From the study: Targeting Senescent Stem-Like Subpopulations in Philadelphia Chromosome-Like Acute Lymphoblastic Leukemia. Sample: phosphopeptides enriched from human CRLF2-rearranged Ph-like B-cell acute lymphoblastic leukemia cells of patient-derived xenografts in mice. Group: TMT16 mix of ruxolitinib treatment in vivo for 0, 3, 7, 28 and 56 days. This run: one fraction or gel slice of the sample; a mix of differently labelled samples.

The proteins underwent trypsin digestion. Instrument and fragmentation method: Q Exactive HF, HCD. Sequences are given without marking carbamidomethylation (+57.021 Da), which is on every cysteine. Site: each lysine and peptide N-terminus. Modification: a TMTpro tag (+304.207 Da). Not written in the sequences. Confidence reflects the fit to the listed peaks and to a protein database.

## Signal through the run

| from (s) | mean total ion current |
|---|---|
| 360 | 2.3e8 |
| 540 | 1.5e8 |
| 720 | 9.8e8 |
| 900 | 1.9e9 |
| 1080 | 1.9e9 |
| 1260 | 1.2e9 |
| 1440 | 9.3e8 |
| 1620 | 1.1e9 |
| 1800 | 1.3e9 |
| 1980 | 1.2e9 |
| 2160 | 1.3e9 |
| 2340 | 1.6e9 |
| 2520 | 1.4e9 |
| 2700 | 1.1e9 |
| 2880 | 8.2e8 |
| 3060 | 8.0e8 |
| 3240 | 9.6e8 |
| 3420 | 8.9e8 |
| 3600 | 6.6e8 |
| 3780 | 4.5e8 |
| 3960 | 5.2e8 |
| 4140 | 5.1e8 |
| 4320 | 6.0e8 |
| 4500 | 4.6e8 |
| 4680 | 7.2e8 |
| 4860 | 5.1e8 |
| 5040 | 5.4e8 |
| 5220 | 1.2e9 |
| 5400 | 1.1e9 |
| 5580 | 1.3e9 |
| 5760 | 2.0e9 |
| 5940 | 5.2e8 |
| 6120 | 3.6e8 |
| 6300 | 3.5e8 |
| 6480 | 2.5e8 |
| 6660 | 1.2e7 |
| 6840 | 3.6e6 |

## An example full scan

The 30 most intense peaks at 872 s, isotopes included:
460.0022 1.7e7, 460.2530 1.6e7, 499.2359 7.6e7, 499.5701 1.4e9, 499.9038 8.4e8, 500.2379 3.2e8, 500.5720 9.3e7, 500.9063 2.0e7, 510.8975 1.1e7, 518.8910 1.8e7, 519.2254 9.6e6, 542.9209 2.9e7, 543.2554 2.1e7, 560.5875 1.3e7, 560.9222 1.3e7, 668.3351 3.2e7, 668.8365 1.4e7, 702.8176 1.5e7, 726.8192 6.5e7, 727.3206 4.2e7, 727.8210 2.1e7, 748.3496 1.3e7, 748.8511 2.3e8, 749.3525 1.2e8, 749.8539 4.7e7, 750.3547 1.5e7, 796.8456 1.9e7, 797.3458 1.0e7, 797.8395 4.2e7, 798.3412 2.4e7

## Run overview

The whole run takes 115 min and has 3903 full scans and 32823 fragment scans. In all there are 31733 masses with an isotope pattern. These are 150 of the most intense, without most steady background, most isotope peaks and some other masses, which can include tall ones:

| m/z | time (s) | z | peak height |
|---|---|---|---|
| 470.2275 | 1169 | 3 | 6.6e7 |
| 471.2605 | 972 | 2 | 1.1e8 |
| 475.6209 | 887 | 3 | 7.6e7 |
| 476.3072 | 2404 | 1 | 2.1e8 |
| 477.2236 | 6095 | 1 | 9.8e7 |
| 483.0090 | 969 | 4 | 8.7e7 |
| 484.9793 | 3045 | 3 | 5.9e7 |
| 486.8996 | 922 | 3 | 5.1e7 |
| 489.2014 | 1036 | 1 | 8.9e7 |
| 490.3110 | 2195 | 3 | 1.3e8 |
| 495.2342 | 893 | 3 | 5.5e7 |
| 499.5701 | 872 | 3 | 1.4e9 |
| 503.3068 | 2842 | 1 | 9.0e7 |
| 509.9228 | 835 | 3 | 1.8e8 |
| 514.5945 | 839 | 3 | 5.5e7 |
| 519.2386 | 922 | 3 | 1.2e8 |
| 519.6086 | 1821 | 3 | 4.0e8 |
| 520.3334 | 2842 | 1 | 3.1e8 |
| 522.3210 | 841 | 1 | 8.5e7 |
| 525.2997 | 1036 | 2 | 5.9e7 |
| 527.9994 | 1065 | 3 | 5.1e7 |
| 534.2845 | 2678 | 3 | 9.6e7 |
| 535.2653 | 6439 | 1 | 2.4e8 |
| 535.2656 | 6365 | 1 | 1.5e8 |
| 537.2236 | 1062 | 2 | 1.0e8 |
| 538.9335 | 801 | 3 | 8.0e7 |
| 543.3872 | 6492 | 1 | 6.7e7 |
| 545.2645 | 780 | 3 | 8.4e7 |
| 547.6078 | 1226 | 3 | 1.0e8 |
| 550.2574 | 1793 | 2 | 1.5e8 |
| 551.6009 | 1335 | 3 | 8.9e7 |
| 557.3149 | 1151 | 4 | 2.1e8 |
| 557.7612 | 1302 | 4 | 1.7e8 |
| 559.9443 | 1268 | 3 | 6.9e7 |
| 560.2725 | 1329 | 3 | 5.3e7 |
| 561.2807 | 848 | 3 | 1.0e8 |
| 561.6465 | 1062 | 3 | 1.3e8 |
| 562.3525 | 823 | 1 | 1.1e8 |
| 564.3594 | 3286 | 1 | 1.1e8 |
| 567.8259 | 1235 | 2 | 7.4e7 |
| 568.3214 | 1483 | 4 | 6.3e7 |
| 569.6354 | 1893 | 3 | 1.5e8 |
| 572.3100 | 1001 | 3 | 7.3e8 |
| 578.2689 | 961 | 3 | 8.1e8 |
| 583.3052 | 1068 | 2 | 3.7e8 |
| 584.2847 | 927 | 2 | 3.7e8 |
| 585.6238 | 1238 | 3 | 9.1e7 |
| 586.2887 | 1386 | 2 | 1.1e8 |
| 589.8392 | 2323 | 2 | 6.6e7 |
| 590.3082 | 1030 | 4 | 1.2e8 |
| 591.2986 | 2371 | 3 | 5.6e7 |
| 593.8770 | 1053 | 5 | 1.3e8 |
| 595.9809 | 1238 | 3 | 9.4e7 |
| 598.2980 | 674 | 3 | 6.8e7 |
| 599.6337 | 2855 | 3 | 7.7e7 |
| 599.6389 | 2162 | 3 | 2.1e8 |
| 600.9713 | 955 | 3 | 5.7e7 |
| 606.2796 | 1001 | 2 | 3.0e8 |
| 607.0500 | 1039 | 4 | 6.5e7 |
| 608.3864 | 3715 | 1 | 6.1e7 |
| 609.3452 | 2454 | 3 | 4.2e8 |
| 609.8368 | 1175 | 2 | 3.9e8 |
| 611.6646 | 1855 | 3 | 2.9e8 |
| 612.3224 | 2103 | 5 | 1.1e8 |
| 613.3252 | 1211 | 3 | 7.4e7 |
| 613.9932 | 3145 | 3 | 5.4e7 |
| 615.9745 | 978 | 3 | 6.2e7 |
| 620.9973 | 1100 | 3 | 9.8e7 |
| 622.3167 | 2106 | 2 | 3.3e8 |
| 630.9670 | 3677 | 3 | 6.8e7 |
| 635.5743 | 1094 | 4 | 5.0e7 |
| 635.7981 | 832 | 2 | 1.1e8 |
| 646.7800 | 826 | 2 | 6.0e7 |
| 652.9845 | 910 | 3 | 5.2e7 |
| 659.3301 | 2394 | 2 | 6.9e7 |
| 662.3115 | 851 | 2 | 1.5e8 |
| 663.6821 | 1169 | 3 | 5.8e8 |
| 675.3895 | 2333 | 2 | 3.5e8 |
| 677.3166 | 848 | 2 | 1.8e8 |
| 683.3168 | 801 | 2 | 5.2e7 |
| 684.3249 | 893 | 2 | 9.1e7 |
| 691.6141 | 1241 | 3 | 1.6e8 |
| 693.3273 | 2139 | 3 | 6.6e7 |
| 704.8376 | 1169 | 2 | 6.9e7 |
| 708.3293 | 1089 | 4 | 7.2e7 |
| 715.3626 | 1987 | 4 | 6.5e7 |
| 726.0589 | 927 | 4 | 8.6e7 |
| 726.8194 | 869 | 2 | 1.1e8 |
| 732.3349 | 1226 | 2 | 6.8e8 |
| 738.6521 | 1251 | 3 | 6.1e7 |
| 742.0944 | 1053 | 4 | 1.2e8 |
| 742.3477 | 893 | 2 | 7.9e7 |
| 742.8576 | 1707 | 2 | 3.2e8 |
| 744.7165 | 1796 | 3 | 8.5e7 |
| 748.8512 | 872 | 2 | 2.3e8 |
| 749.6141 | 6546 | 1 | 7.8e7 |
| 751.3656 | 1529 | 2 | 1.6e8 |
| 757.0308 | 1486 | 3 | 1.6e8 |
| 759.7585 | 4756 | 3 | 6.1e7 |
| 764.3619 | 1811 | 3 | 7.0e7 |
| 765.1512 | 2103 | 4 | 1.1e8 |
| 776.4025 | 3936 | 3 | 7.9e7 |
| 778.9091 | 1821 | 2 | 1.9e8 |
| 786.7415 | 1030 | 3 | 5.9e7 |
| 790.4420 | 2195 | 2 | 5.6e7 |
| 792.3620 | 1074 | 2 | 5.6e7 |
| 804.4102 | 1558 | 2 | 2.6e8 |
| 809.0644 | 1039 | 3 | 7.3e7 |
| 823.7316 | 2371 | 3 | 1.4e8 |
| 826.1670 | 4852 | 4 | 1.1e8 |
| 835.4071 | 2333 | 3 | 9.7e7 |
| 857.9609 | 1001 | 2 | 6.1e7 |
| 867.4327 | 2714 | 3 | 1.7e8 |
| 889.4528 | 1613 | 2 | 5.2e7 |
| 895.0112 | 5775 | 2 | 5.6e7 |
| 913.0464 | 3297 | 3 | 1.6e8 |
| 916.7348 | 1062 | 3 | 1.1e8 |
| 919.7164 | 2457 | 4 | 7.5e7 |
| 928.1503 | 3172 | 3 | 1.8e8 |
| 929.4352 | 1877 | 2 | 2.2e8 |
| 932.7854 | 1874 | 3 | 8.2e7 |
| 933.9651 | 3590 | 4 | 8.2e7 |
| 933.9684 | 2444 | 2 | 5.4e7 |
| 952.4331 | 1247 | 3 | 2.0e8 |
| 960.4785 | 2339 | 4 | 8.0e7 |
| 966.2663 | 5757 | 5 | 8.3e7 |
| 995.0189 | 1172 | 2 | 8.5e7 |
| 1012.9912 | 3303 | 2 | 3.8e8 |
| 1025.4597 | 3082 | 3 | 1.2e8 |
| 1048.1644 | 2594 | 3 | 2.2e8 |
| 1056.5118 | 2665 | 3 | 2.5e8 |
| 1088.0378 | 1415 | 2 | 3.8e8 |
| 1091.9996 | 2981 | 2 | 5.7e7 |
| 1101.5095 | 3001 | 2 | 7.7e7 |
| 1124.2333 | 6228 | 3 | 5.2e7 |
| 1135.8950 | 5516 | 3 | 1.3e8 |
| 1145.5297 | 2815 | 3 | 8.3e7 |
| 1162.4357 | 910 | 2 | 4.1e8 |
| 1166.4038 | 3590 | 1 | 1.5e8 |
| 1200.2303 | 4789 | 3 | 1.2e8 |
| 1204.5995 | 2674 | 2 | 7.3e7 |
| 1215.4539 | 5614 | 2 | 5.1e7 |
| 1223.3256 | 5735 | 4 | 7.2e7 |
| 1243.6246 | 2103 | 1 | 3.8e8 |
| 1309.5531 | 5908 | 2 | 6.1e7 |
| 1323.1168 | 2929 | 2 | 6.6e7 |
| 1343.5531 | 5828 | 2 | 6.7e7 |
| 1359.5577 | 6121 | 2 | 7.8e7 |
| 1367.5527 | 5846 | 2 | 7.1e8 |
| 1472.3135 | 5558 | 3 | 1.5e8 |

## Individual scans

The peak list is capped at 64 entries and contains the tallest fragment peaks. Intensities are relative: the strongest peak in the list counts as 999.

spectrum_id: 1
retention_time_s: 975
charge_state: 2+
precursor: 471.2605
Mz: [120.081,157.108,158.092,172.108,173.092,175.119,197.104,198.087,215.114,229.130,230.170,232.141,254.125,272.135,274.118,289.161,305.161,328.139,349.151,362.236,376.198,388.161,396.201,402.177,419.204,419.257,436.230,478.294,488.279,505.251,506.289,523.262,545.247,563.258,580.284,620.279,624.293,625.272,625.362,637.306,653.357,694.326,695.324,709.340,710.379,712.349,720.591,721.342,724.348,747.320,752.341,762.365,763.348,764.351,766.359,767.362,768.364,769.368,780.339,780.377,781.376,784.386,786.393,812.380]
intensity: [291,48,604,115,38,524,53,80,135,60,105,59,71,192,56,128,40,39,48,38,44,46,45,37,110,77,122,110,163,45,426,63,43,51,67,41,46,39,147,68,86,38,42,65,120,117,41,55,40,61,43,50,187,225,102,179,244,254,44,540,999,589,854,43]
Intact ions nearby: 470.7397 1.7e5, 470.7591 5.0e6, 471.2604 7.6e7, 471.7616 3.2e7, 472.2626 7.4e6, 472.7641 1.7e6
Labelled peaks:
175.119  y(1)
232.141  y(2)
289.161  y(3)
436.230  y(4)
523.262  y(5)
580.284  y(6)
362.236  b(1)
419.257  b(2)
506.289  b(3)
653.357  b(4)
710.379  b(5)
157.108  y(1)-H2O
158.092  y(1)-NH3
215.114  y(2)-NH3
272.135  y(3)-NH3
419.204  y(4)-NH3
505.251  y(5)-H2O
563.258  y(6)-NH3
488.279  b(3)-H2O
478.294  a(3)
625.362  a(4)
349.151  int GSFG
120.081  immonium F
Shortlist:
1. GGSFGGR: confident

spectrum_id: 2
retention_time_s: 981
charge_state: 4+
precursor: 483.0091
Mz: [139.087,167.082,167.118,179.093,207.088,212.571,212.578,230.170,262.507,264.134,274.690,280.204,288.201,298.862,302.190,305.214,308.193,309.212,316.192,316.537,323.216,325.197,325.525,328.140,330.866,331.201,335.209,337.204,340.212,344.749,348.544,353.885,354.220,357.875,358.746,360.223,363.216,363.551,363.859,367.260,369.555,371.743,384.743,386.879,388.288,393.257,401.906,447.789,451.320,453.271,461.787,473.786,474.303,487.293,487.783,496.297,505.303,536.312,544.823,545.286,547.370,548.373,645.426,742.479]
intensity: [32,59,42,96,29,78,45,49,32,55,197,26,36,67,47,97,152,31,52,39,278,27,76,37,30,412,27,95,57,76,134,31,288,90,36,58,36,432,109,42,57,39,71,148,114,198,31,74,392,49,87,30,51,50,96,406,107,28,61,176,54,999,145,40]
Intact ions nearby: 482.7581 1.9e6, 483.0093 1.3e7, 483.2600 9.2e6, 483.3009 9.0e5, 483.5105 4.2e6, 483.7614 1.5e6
Labelled peaks:
451.320  y(1)
548.373  y(2)
274.690  y(2)(2+)
645.426  y(3)
323.216  y(3)(2+)
742.479  y(4)
371.743  y(4)(2+)
309.212  b(2)(2+)
358.746  b(3)(2+)
393.257  b(4)-H3PO4(2+)
461.787  b(5)-H3PO4(2+)
545.286  b(6)-H3PO4(2+)
305.214  tag ion
Shortlist:
1. RRVS(ph)HS(ph)PPPK: confident

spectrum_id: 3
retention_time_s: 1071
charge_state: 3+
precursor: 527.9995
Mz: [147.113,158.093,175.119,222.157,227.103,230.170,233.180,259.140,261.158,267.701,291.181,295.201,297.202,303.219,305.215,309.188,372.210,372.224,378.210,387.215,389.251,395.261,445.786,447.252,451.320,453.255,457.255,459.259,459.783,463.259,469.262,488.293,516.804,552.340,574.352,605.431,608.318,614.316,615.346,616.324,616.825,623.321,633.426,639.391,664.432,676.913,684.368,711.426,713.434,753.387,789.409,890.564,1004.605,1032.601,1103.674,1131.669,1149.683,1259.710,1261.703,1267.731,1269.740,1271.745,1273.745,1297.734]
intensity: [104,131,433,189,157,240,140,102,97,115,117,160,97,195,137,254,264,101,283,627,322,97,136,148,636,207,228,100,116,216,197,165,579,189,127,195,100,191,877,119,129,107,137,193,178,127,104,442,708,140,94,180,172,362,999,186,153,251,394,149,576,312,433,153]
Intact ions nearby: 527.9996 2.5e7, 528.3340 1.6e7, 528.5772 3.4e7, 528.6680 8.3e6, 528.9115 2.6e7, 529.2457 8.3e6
Labelled peaks:
451.320  y(1)
664.432  y(3)
1032.601  b(8)
1131.669  b(9)
1004.605  a(8)
1103.674  a(9)
305.215  tag ion
Shortlist:
1. SVLVSAGNVK: fairly confident

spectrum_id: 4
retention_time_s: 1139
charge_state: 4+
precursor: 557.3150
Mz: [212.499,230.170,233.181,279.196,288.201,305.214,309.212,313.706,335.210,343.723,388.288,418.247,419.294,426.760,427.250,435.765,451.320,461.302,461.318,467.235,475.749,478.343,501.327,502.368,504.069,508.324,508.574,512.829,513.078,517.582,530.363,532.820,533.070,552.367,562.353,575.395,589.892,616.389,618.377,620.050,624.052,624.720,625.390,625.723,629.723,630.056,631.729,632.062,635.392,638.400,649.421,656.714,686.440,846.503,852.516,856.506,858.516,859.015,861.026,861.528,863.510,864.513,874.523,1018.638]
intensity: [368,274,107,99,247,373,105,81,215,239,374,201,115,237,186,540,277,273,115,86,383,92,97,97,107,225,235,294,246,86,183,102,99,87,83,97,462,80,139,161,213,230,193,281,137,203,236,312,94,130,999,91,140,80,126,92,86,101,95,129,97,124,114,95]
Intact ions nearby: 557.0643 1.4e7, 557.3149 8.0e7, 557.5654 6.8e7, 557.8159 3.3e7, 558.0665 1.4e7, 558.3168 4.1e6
Labelled peaks:
451.320  y(1)
552.367  y(2)
649.421  y(3)
589.892  y(5)(2+)
461.318  b(1)
309.212  b(2)(2+)
686.440  b(3)-H3PO4
343.723  b(3)-H3PO4(2+)
475.749  b(5)-H3PO4(2+)
532.820  p-H3PO4(4+)
305.214  tag ion
533.070  p-H3PO4(4+) 13C
Shortlist:
1. RRS(ph)PS(ph)PKPTK: confident

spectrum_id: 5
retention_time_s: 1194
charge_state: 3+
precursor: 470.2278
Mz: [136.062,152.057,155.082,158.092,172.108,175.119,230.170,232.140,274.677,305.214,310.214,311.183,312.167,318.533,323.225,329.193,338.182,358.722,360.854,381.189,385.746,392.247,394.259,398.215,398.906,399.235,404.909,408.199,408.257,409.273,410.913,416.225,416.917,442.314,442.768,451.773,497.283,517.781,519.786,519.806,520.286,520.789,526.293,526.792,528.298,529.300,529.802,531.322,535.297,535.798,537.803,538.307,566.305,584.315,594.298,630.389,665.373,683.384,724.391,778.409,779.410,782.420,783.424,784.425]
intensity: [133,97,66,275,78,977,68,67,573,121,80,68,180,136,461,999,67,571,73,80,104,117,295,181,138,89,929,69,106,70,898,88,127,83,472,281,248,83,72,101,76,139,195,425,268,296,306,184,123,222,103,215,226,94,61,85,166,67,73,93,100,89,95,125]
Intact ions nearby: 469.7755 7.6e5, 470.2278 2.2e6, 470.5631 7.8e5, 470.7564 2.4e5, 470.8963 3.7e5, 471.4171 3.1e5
Labelled peaks:
175.119  y(1)
232.140  y(2)
329.193  y(3)
392.247  b(1)
274.677  b(2)(2+)
158.092  y(1)-NH3
311.183  y(3)-H2O
312.167  y(3)-NH3
398.215  y(4)-H3PO4
497.283  y(5)-H3PO4
531.322  b(2)-NH3
630.389  b(3)-NH3
358.722  b(4)-H3PO4(2+)
408.257  b(5)-H3PO4(2+)
305.214  tag ion
Shortlist:
1. SRVS(ph)VS(ph)PGR: confident

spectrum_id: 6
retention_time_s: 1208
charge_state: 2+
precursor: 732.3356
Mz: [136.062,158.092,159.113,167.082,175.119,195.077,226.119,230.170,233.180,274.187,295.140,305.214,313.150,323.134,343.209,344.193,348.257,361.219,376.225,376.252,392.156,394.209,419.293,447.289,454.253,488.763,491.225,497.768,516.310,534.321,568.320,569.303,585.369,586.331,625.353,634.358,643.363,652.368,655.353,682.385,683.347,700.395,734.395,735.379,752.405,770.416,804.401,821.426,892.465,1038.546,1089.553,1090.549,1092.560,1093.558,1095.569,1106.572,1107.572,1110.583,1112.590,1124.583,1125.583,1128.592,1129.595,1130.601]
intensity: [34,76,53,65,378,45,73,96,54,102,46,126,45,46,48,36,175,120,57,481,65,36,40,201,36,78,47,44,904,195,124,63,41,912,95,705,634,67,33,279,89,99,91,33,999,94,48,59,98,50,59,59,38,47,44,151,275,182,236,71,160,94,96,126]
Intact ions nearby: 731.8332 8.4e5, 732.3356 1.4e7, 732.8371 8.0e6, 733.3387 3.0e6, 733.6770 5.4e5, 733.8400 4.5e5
Labelled peaks:
175.119  y(1)
274.187  y(2)
361.219  y(3)
586.331  y(5)
376.252  b(1)
447.289  b(2)
158.092  y(1)-NH3
343.209  y(3)-H2O
344.193  y(3)-NH3
568.320  y(5)-H2O
569.303  y(5)-NH3
655.353  y(6)-H3PO4
752.405  y(7)-H3PO4
516.310  b(3)-H3PO4
348.257  a(1)
419.293  a(2)
683.347  p-H3PO4(2+)
226.119  int PQ
295.140  int PQS-H2O
313.150  int PQS
305.214  tag ion
Shortlist:
1. AAS(ph)PS(ph)PQSVR: confident

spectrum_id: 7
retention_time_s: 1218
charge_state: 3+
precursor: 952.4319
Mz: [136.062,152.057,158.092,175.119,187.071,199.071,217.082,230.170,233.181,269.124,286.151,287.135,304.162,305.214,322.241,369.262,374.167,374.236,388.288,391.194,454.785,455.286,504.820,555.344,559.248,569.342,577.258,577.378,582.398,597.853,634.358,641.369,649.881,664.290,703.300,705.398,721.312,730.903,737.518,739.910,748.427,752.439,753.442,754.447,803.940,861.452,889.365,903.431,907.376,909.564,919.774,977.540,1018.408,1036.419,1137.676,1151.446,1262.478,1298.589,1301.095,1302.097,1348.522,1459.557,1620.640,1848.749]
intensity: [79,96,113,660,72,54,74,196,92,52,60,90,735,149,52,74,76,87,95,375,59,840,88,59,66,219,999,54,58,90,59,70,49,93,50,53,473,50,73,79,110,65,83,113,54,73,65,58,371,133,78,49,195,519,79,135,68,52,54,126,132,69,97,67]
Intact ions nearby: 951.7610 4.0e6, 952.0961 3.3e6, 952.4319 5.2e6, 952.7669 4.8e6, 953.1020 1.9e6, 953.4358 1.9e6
Labelled peaks:
175.119  y(1)
304.162  y(2)
391.194  y(3)
577.258  y(5)
664.290  y(6)
721.312  y(7)
907.376  y(9)
1036.419  y(10)
1151.446  y(11)
737.518  b(1)
369.262  b(1)(2+)
909.564  b(3)
455.286  b(3)(2+)
504.820  b(4)(2+)
1137.676  b(5)
569.342  b(5)(2+)
597.853  b(6)(2+)
641.369  b(7)(2+)
705.398  b(8)(2+)
158.092  y(1)-NH3
286.151  y(2)-H2O
287.135  y(2)-NH3
374.167  y(3)-NH3
559.248  y(5)-H2O
703.300  y(7)-H2O
889.365  y(9)-H2O
1018.408  y(10)-H2O
1262.478  y(12)-NH3
1348.522  y(13)-H3PO4
1620.640  y(16)-H3PO4
1848.749  y(18)-H3PO4
739.910  b(9)-H3PO4(2+)
803.940  b(10)-H3PO4(2+)
861.452  b(11)-H3PO4(2+)
919.774  p-H3PO4(3+)
187.071  int EG
199.071  int ES-H2O
217.082  int ES
305.214  tag ion
Shortlist:
1. KGDVEGSQS(ph)QDEGEGSGESER: confident

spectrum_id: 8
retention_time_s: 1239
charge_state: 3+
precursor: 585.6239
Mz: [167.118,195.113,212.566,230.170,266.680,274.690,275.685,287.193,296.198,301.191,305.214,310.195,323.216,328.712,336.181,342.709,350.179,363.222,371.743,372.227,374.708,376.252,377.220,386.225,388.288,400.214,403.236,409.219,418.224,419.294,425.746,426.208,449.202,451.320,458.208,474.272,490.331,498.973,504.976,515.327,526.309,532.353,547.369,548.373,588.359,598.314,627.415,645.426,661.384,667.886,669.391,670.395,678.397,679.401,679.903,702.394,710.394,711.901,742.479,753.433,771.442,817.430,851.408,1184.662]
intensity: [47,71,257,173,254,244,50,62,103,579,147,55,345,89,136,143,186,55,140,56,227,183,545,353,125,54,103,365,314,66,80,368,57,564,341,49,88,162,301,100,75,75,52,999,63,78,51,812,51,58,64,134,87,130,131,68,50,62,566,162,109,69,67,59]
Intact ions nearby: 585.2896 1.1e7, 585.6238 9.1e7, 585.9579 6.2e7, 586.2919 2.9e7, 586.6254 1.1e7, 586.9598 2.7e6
Labelled peaks:
451.320  y(1)
548.373  y(2)
274.690  y(2)(2+)
645.426  y(3)
323.216  y(3)(2+)
742.479  y(4)
371.743  y(4)(2+)
376.252  b(1)
532.353  b(2)
266.680  b(2)(2+)
350.179  b(3)(2+)
627.415  y(3)-H2O
515.327  b(2)-NH3
301.191  b(3)-H3PO4(2+)
374.708  b(4)-H3PO4(2+)
458.208  b(5)-H3PO4(2+)
167.118  int PP-CO
195.113  int PP
305.214  tag ion
Shortlist:
1. ARS(ph)M(ox)S(ph)PPPK: confident

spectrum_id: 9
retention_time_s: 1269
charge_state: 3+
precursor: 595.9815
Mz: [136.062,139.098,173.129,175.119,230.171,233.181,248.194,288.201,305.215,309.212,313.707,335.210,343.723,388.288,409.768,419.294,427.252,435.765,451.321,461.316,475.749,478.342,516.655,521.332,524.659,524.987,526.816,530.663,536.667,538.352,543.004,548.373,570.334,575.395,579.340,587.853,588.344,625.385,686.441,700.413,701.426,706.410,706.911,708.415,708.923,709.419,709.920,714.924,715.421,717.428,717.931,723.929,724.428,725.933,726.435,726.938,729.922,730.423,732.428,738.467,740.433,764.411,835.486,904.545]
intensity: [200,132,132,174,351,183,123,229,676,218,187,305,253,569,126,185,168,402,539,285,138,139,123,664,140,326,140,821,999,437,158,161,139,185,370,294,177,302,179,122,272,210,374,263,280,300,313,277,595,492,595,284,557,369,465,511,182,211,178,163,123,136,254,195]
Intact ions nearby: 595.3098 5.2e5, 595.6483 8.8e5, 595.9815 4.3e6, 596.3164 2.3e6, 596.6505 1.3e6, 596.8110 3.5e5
Labelled peaks:
451.321  y(1)
538.352  y(2)
625.385  y(3)
738.467  y(4)
461.316  b(1)
309.212  b(2)(2+)
904.545  y(6)-H3PO4
686.441  b(3)-H3PO4
343.723  b(3)-H3PO4(2+)
475.749  b(5)-H3PO4(2+)
305.215  tag ion
Shortlist:
1. RRS(ph)PS(ph)LSSK: confident

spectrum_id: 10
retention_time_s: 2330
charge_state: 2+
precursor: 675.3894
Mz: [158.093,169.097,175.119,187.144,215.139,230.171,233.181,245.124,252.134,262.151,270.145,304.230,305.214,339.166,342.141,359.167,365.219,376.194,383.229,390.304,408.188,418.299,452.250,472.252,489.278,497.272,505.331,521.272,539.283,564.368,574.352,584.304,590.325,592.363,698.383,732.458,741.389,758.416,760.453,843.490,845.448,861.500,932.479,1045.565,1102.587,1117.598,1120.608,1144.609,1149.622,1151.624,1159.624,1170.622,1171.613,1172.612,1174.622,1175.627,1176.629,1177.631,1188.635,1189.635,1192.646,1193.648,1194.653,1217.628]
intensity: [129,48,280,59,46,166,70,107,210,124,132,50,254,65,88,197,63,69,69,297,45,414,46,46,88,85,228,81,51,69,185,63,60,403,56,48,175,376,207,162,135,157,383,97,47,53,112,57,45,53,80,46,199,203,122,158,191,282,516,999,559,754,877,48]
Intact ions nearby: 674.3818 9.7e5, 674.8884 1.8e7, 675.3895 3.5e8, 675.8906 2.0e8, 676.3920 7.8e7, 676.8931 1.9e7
Labelled peaks:
175.119  y(1)
262.151  y(2)
376.194  y(3)
489.278  y(4)
590.325  y(5)
758.416  y(7)
845.448  y(8)
932.479  y(9)
418.299  b(1)
505.331  b(2)
592.363  b(3)
760.453  b(5)
861.500  b(6)
158.093  y(1)-NH3
245.124  y(2)-NH3
359.167  y(3)-NH3
472.252  y(4)-NH3
741.389  y(7)-NH3
574.352  b(3)-H2O
843.490  b(6)-H2O
390.304  a(1)
564.368  a(3)
732.458  a(5)
252.134  int PAT-H2O
270.145  int PAT
383.229  int PATL
497.272  int PATLN
584.304  int PATLNS
305.214  tag ion
Shortlist:
1. LSSPATLNSR: confident

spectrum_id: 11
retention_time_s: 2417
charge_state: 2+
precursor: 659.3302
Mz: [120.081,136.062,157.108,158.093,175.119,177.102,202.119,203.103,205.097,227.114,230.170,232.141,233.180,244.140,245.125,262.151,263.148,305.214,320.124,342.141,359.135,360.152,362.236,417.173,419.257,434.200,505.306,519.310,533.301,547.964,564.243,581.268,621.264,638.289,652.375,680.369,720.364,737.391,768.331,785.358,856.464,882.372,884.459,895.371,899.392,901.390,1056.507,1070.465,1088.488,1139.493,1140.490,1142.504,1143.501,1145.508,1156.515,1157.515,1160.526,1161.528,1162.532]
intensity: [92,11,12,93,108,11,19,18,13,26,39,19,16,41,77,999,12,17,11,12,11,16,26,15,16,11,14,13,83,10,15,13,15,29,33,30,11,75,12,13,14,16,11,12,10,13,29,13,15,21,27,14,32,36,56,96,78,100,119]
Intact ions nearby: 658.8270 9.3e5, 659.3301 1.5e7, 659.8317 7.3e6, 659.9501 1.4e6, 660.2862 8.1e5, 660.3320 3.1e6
Labelled peaks:
175.119  y(1)
262.151  y(2)
434.200  y(4)
581.268  y(5)
638.289  y(6)
785.358  y(7)
362.236  b(1)
419.257  b(2)
533.301  b(3)
680.369  b(4)
737.391  b(5)
884.459  b(6)
1056.507  b(8)
157.108  y(1)-H2O
158.093  y(1)-NH3
244.140  y(2)-H2O
245.125  y(2)-NH3
360.152  y(3)-NH3
417.173  y(4)-NH3
564.243  y(5)-NH3
621.264  y(6)-NH3
768.331  y(7)-NH3
882.372  y(8)-NH3
720.364  b(5)-NH3
505.306  a(3)
652.375  a(4)
856.464  a(6)
177.102  int FG-CO
205.097  int FG
320.124  int FGD
120.081  immonium F
305.214  tag ion
Shortlist:
1. GGNFGFGDSR: confident

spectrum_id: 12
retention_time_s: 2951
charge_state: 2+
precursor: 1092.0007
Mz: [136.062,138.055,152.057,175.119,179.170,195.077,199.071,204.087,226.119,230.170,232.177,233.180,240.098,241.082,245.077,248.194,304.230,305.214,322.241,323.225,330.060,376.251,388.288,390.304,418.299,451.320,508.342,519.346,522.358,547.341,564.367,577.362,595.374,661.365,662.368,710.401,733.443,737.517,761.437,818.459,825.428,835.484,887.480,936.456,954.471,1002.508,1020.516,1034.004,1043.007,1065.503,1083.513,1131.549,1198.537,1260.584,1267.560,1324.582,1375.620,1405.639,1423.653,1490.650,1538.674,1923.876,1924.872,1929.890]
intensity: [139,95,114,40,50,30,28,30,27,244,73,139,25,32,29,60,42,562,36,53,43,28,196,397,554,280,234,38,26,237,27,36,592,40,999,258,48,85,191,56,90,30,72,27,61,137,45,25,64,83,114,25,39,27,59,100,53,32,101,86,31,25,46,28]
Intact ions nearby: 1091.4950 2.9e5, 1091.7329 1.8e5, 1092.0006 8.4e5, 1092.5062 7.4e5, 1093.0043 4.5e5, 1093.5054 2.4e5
Labelled peaks:
451.320  y(1)
508.342  y(2)
595.374  y(3)
710.401  y(4)
825.428  y(5)
954.471  y(6)
1083.513  y(7)
1198.537  y(8)
418.299  b(1)
547.341  b(2)
662.368  b(3)
761.437  b(4)
818.459  b(5)
577.362  y(3)-H2O
936.456  y(6)-H2O
1065.503  y(7)-H2O
1267.560  y(9)-H3PO4
1324.582  y(10)-H3PO4
1423.653  y(11)-H3PO4
1538.674  y(12)-H3PO4
887.480  b(6)-H3PO4
1002.508  b(7)-H3PO4
1131.549  b(8)-H3PO4
1260.584  b(9)-H3PO4
1375.620  b(10)-H3PO4
1490.650  b(11)-H3PO4
390.304  a(1)
519.346  a(2)
733.443  a(4)
1043.007  p-H3PO4(2+)
245.077  int ED
305.214  tag ion
Shortlist:
1. IEDVGS(ph)DEEDDSGK: confident

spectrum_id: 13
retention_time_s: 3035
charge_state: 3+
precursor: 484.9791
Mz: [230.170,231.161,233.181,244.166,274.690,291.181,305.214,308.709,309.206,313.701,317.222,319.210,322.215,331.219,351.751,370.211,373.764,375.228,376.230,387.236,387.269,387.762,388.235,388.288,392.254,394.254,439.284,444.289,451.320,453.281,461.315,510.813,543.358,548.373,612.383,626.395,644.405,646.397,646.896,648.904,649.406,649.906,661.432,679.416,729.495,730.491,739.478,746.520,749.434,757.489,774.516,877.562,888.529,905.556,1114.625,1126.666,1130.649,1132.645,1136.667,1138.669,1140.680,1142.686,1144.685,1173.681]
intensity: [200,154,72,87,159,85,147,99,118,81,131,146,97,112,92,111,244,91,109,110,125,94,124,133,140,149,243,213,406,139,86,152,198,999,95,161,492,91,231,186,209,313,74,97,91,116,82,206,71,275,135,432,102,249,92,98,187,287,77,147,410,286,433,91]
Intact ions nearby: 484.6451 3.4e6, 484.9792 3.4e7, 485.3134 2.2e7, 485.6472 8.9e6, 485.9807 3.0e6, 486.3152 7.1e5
Labelled peaks:
451.320  y(1)
548.373  y(2)
274.690  y(2)(2+)
679.416  y(3)
461.315  b(1)
231.161  b(1)(2+)
661.432  b(3)
331.219  b(3)(2+)
774.516  b(4)
387.762  b(4)(2+)
905.556  b(5)
453.281  b(5)(2+)
388.235  y(4)-NH3(2+)
543.358  b(2)-NH3
644.405  b(3)-NH3
322.215  b(3)-H2O(2+)
757.489  b(4)-NH3
888.529  b(5)-NH3
746.520  a(4)
877.562  a(5)
305.214  tag ion
Shortlist:
1. RVTIMPK: fairly confident

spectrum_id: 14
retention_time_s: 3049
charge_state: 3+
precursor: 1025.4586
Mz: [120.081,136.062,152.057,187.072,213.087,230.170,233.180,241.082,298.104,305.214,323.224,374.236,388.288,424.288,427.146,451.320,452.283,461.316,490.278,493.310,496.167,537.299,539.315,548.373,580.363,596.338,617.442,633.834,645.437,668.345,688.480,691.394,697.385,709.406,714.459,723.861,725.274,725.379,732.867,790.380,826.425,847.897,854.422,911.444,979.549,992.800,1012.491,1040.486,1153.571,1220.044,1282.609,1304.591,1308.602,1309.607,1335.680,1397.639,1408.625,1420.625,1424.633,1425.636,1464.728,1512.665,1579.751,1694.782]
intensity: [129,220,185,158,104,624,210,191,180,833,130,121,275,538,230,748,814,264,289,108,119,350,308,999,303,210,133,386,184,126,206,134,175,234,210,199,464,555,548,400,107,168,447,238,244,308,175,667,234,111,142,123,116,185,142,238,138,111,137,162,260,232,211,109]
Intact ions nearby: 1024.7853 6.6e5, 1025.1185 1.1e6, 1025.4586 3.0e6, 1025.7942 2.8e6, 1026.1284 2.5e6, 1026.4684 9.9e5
Labelled peaks:
451.320  y(1)
580.363  y(2)
709.406  y(3)
979.549  y(5)
490.278  y(5)(2+)
633.834  y(8)(2+)
452.283  b(1)
539.315  b(2)
596.338  b(3)
725.379  b(4)
854.422  b(5)
911.444  b(6)
1040.486  b(7)
1153.571  b(8)
1282.609  b(9)
1397.639  b(10)
1512.665  b(11)
691.394  y(3)-H2O
1335.680  y(9)-H3PO4
668.345  y(9)-H3PO4(2+)
1464.728  y(10)-H3PO4
732.867  y(10)-H3PO4(2+)
1579.751  y(11)-H3PO4
790.380  y(11)-H3PO4(2+)
1694.782  y(12)-H3PO4
847.897  y(12)-H3PO4(2+)
424.288  a(1)
697.385  a(4)
826.425  a(5)
1012.491  a(7)
992.800  p-H3PO4(3+)
187.072  int GE
120.081  immonium F
305.214  tag ion
Shortlist:
1. FSGEEGEIEDDES(ph)GTENREEK: fairly confident
2. FSGEEGEIEDDESGT(ph)ENREEK: doubtful
The peaks do not settle the modification site.

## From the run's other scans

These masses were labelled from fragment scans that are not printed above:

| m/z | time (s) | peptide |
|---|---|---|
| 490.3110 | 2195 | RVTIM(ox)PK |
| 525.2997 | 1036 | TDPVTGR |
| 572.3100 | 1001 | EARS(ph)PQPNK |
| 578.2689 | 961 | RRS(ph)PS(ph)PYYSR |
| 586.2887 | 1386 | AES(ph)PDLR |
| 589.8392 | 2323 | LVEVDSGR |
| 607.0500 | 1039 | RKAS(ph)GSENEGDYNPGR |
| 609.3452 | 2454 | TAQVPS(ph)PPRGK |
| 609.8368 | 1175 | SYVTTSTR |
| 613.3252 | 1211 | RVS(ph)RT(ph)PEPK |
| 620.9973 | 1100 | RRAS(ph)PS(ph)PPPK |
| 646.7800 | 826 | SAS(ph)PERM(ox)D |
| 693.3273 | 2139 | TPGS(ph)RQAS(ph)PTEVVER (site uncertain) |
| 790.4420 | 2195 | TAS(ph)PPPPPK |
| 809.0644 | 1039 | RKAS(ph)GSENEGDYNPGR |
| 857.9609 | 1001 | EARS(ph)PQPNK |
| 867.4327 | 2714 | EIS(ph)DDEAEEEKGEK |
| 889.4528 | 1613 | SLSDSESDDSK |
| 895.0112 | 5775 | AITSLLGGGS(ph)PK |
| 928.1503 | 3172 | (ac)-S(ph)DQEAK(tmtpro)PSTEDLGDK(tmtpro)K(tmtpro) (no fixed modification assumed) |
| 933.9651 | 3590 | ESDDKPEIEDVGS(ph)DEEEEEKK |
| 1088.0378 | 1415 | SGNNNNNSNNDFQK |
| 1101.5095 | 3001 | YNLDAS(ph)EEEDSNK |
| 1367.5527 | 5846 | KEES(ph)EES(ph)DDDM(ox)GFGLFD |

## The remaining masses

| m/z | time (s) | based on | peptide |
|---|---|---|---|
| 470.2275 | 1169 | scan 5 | SRVS(ph)VS(ph)PGR |
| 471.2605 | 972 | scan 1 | GGSFGGR |
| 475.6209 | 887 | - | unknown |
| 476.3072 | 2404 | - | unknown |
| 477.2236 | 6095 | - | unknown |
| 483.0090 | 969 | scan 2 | RRVS(ph)HS(ph)PPPK |
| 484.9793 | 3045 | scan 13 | RVTIMPK |
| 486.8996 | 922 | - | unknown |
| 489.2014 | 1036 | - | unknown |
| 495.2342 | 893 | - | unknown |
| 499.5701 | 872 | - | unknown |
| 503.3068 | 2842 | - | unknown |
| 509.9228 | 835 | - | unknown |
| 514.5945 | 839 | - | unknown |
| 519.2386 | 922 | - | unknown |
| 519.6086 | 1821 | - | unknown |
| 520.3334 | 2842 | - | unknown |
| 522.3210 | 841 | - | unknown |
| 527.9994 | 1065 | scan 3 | SVLVSAGNVK |
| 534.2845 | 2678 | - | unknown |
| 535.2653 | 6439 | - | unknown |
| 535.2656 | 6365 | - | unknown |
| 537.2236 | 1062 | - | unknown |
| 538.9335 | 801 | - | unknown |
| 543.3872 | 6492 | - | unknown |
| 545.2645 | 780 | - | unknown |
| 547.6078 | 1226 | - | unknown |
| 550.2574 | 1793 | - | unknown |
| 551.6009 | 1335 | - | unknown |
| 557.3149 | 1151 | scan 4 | RRS(ph)PS(ph)PKPTK |
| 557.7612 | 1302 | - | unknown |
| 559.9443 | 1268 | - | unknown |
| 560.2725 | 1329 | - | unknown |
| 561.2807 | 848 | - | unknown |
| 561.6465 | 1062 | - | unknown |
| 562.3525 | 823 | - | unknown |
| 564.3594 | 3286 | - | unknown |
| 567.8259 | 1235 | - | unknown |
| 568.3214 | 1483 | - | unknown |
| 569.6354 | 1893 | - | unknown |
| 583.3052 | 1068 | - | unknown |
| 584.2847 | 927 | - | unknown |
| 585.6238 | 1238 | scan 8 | ARS(ph)M(ox)S(ph)PPPK |
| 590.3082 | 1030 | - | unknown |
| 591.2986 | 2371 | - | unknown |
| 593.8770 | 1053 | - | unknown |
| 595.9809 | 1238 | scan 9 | RRS(ph)PS(ph)LSSK |
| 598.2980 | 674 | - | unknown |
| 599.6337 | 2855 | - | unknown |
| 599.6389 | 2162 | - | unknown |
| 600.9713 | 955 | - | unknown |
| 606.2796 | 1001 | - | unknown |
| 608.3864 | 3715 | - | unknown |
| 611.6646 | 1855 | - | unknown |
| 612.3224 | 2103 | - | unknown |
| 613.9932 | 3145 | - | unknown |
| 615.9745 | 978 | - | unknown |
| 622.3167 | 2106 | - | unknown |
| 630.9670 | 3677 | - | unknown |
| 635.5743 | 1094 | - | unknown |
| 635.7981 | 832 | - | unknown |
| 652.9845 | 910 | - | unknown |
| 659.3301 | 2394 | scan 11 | GGNFGFGDSR |
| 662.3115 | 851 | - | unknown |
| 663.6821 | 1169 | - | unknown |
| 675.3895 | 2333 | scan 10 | LSSPATLNSR |
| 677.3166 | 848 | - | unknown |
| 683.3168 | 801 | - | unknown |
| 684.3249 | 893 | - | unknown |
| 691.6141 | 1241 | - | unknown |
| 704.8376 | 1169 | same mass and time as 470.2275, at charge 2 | SRVS(ph)VS(ph)PGR |
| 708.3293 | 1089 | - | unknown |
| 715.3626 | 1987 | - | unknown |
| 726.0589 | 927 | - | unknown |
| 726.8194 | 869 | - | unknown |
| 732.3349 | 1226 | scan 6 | AAS(ph)PS(ph)PQSVR |
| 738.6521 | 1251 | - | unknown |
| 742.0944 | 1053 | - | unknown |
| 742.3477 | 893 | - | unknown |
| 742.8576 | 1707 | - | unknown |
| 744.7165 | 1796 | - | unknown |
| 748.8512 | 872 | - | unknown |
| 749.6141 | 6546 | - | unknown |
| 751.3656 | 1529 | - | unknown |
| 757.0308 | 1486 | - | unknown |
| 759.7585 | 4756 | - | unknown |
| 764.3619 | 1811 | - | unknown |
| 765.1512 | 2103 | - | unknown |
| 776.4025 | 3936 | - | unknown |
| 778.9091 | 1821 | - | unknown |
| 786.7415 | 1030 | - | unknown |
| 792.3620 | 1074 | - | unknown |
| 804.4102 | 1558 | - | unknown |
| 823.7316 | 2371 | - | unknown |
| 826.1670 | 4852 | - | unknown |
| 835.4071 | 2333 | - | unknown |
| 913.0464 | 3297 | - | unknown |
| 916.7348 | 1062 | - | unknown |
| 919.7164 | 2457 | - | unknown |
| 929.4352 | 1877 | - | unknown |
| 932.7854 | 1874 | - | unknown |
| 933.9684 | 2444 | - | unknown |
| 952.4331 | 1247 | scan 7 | KGDVEGSQS(ph)QDEGEGSGESER |
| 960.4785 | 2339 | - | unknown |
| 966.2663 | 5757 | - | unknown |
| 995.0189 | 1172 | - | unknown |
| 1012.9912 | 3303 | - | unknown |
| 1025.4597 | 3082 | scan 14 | FSGEEGEIEDDES(ph)GTENREEK (site uncertain) |
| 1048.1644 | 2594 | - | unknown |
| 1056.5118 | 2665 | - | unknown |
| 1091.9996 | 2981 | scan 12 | IEDVGS(ph)DEEDDSGK |
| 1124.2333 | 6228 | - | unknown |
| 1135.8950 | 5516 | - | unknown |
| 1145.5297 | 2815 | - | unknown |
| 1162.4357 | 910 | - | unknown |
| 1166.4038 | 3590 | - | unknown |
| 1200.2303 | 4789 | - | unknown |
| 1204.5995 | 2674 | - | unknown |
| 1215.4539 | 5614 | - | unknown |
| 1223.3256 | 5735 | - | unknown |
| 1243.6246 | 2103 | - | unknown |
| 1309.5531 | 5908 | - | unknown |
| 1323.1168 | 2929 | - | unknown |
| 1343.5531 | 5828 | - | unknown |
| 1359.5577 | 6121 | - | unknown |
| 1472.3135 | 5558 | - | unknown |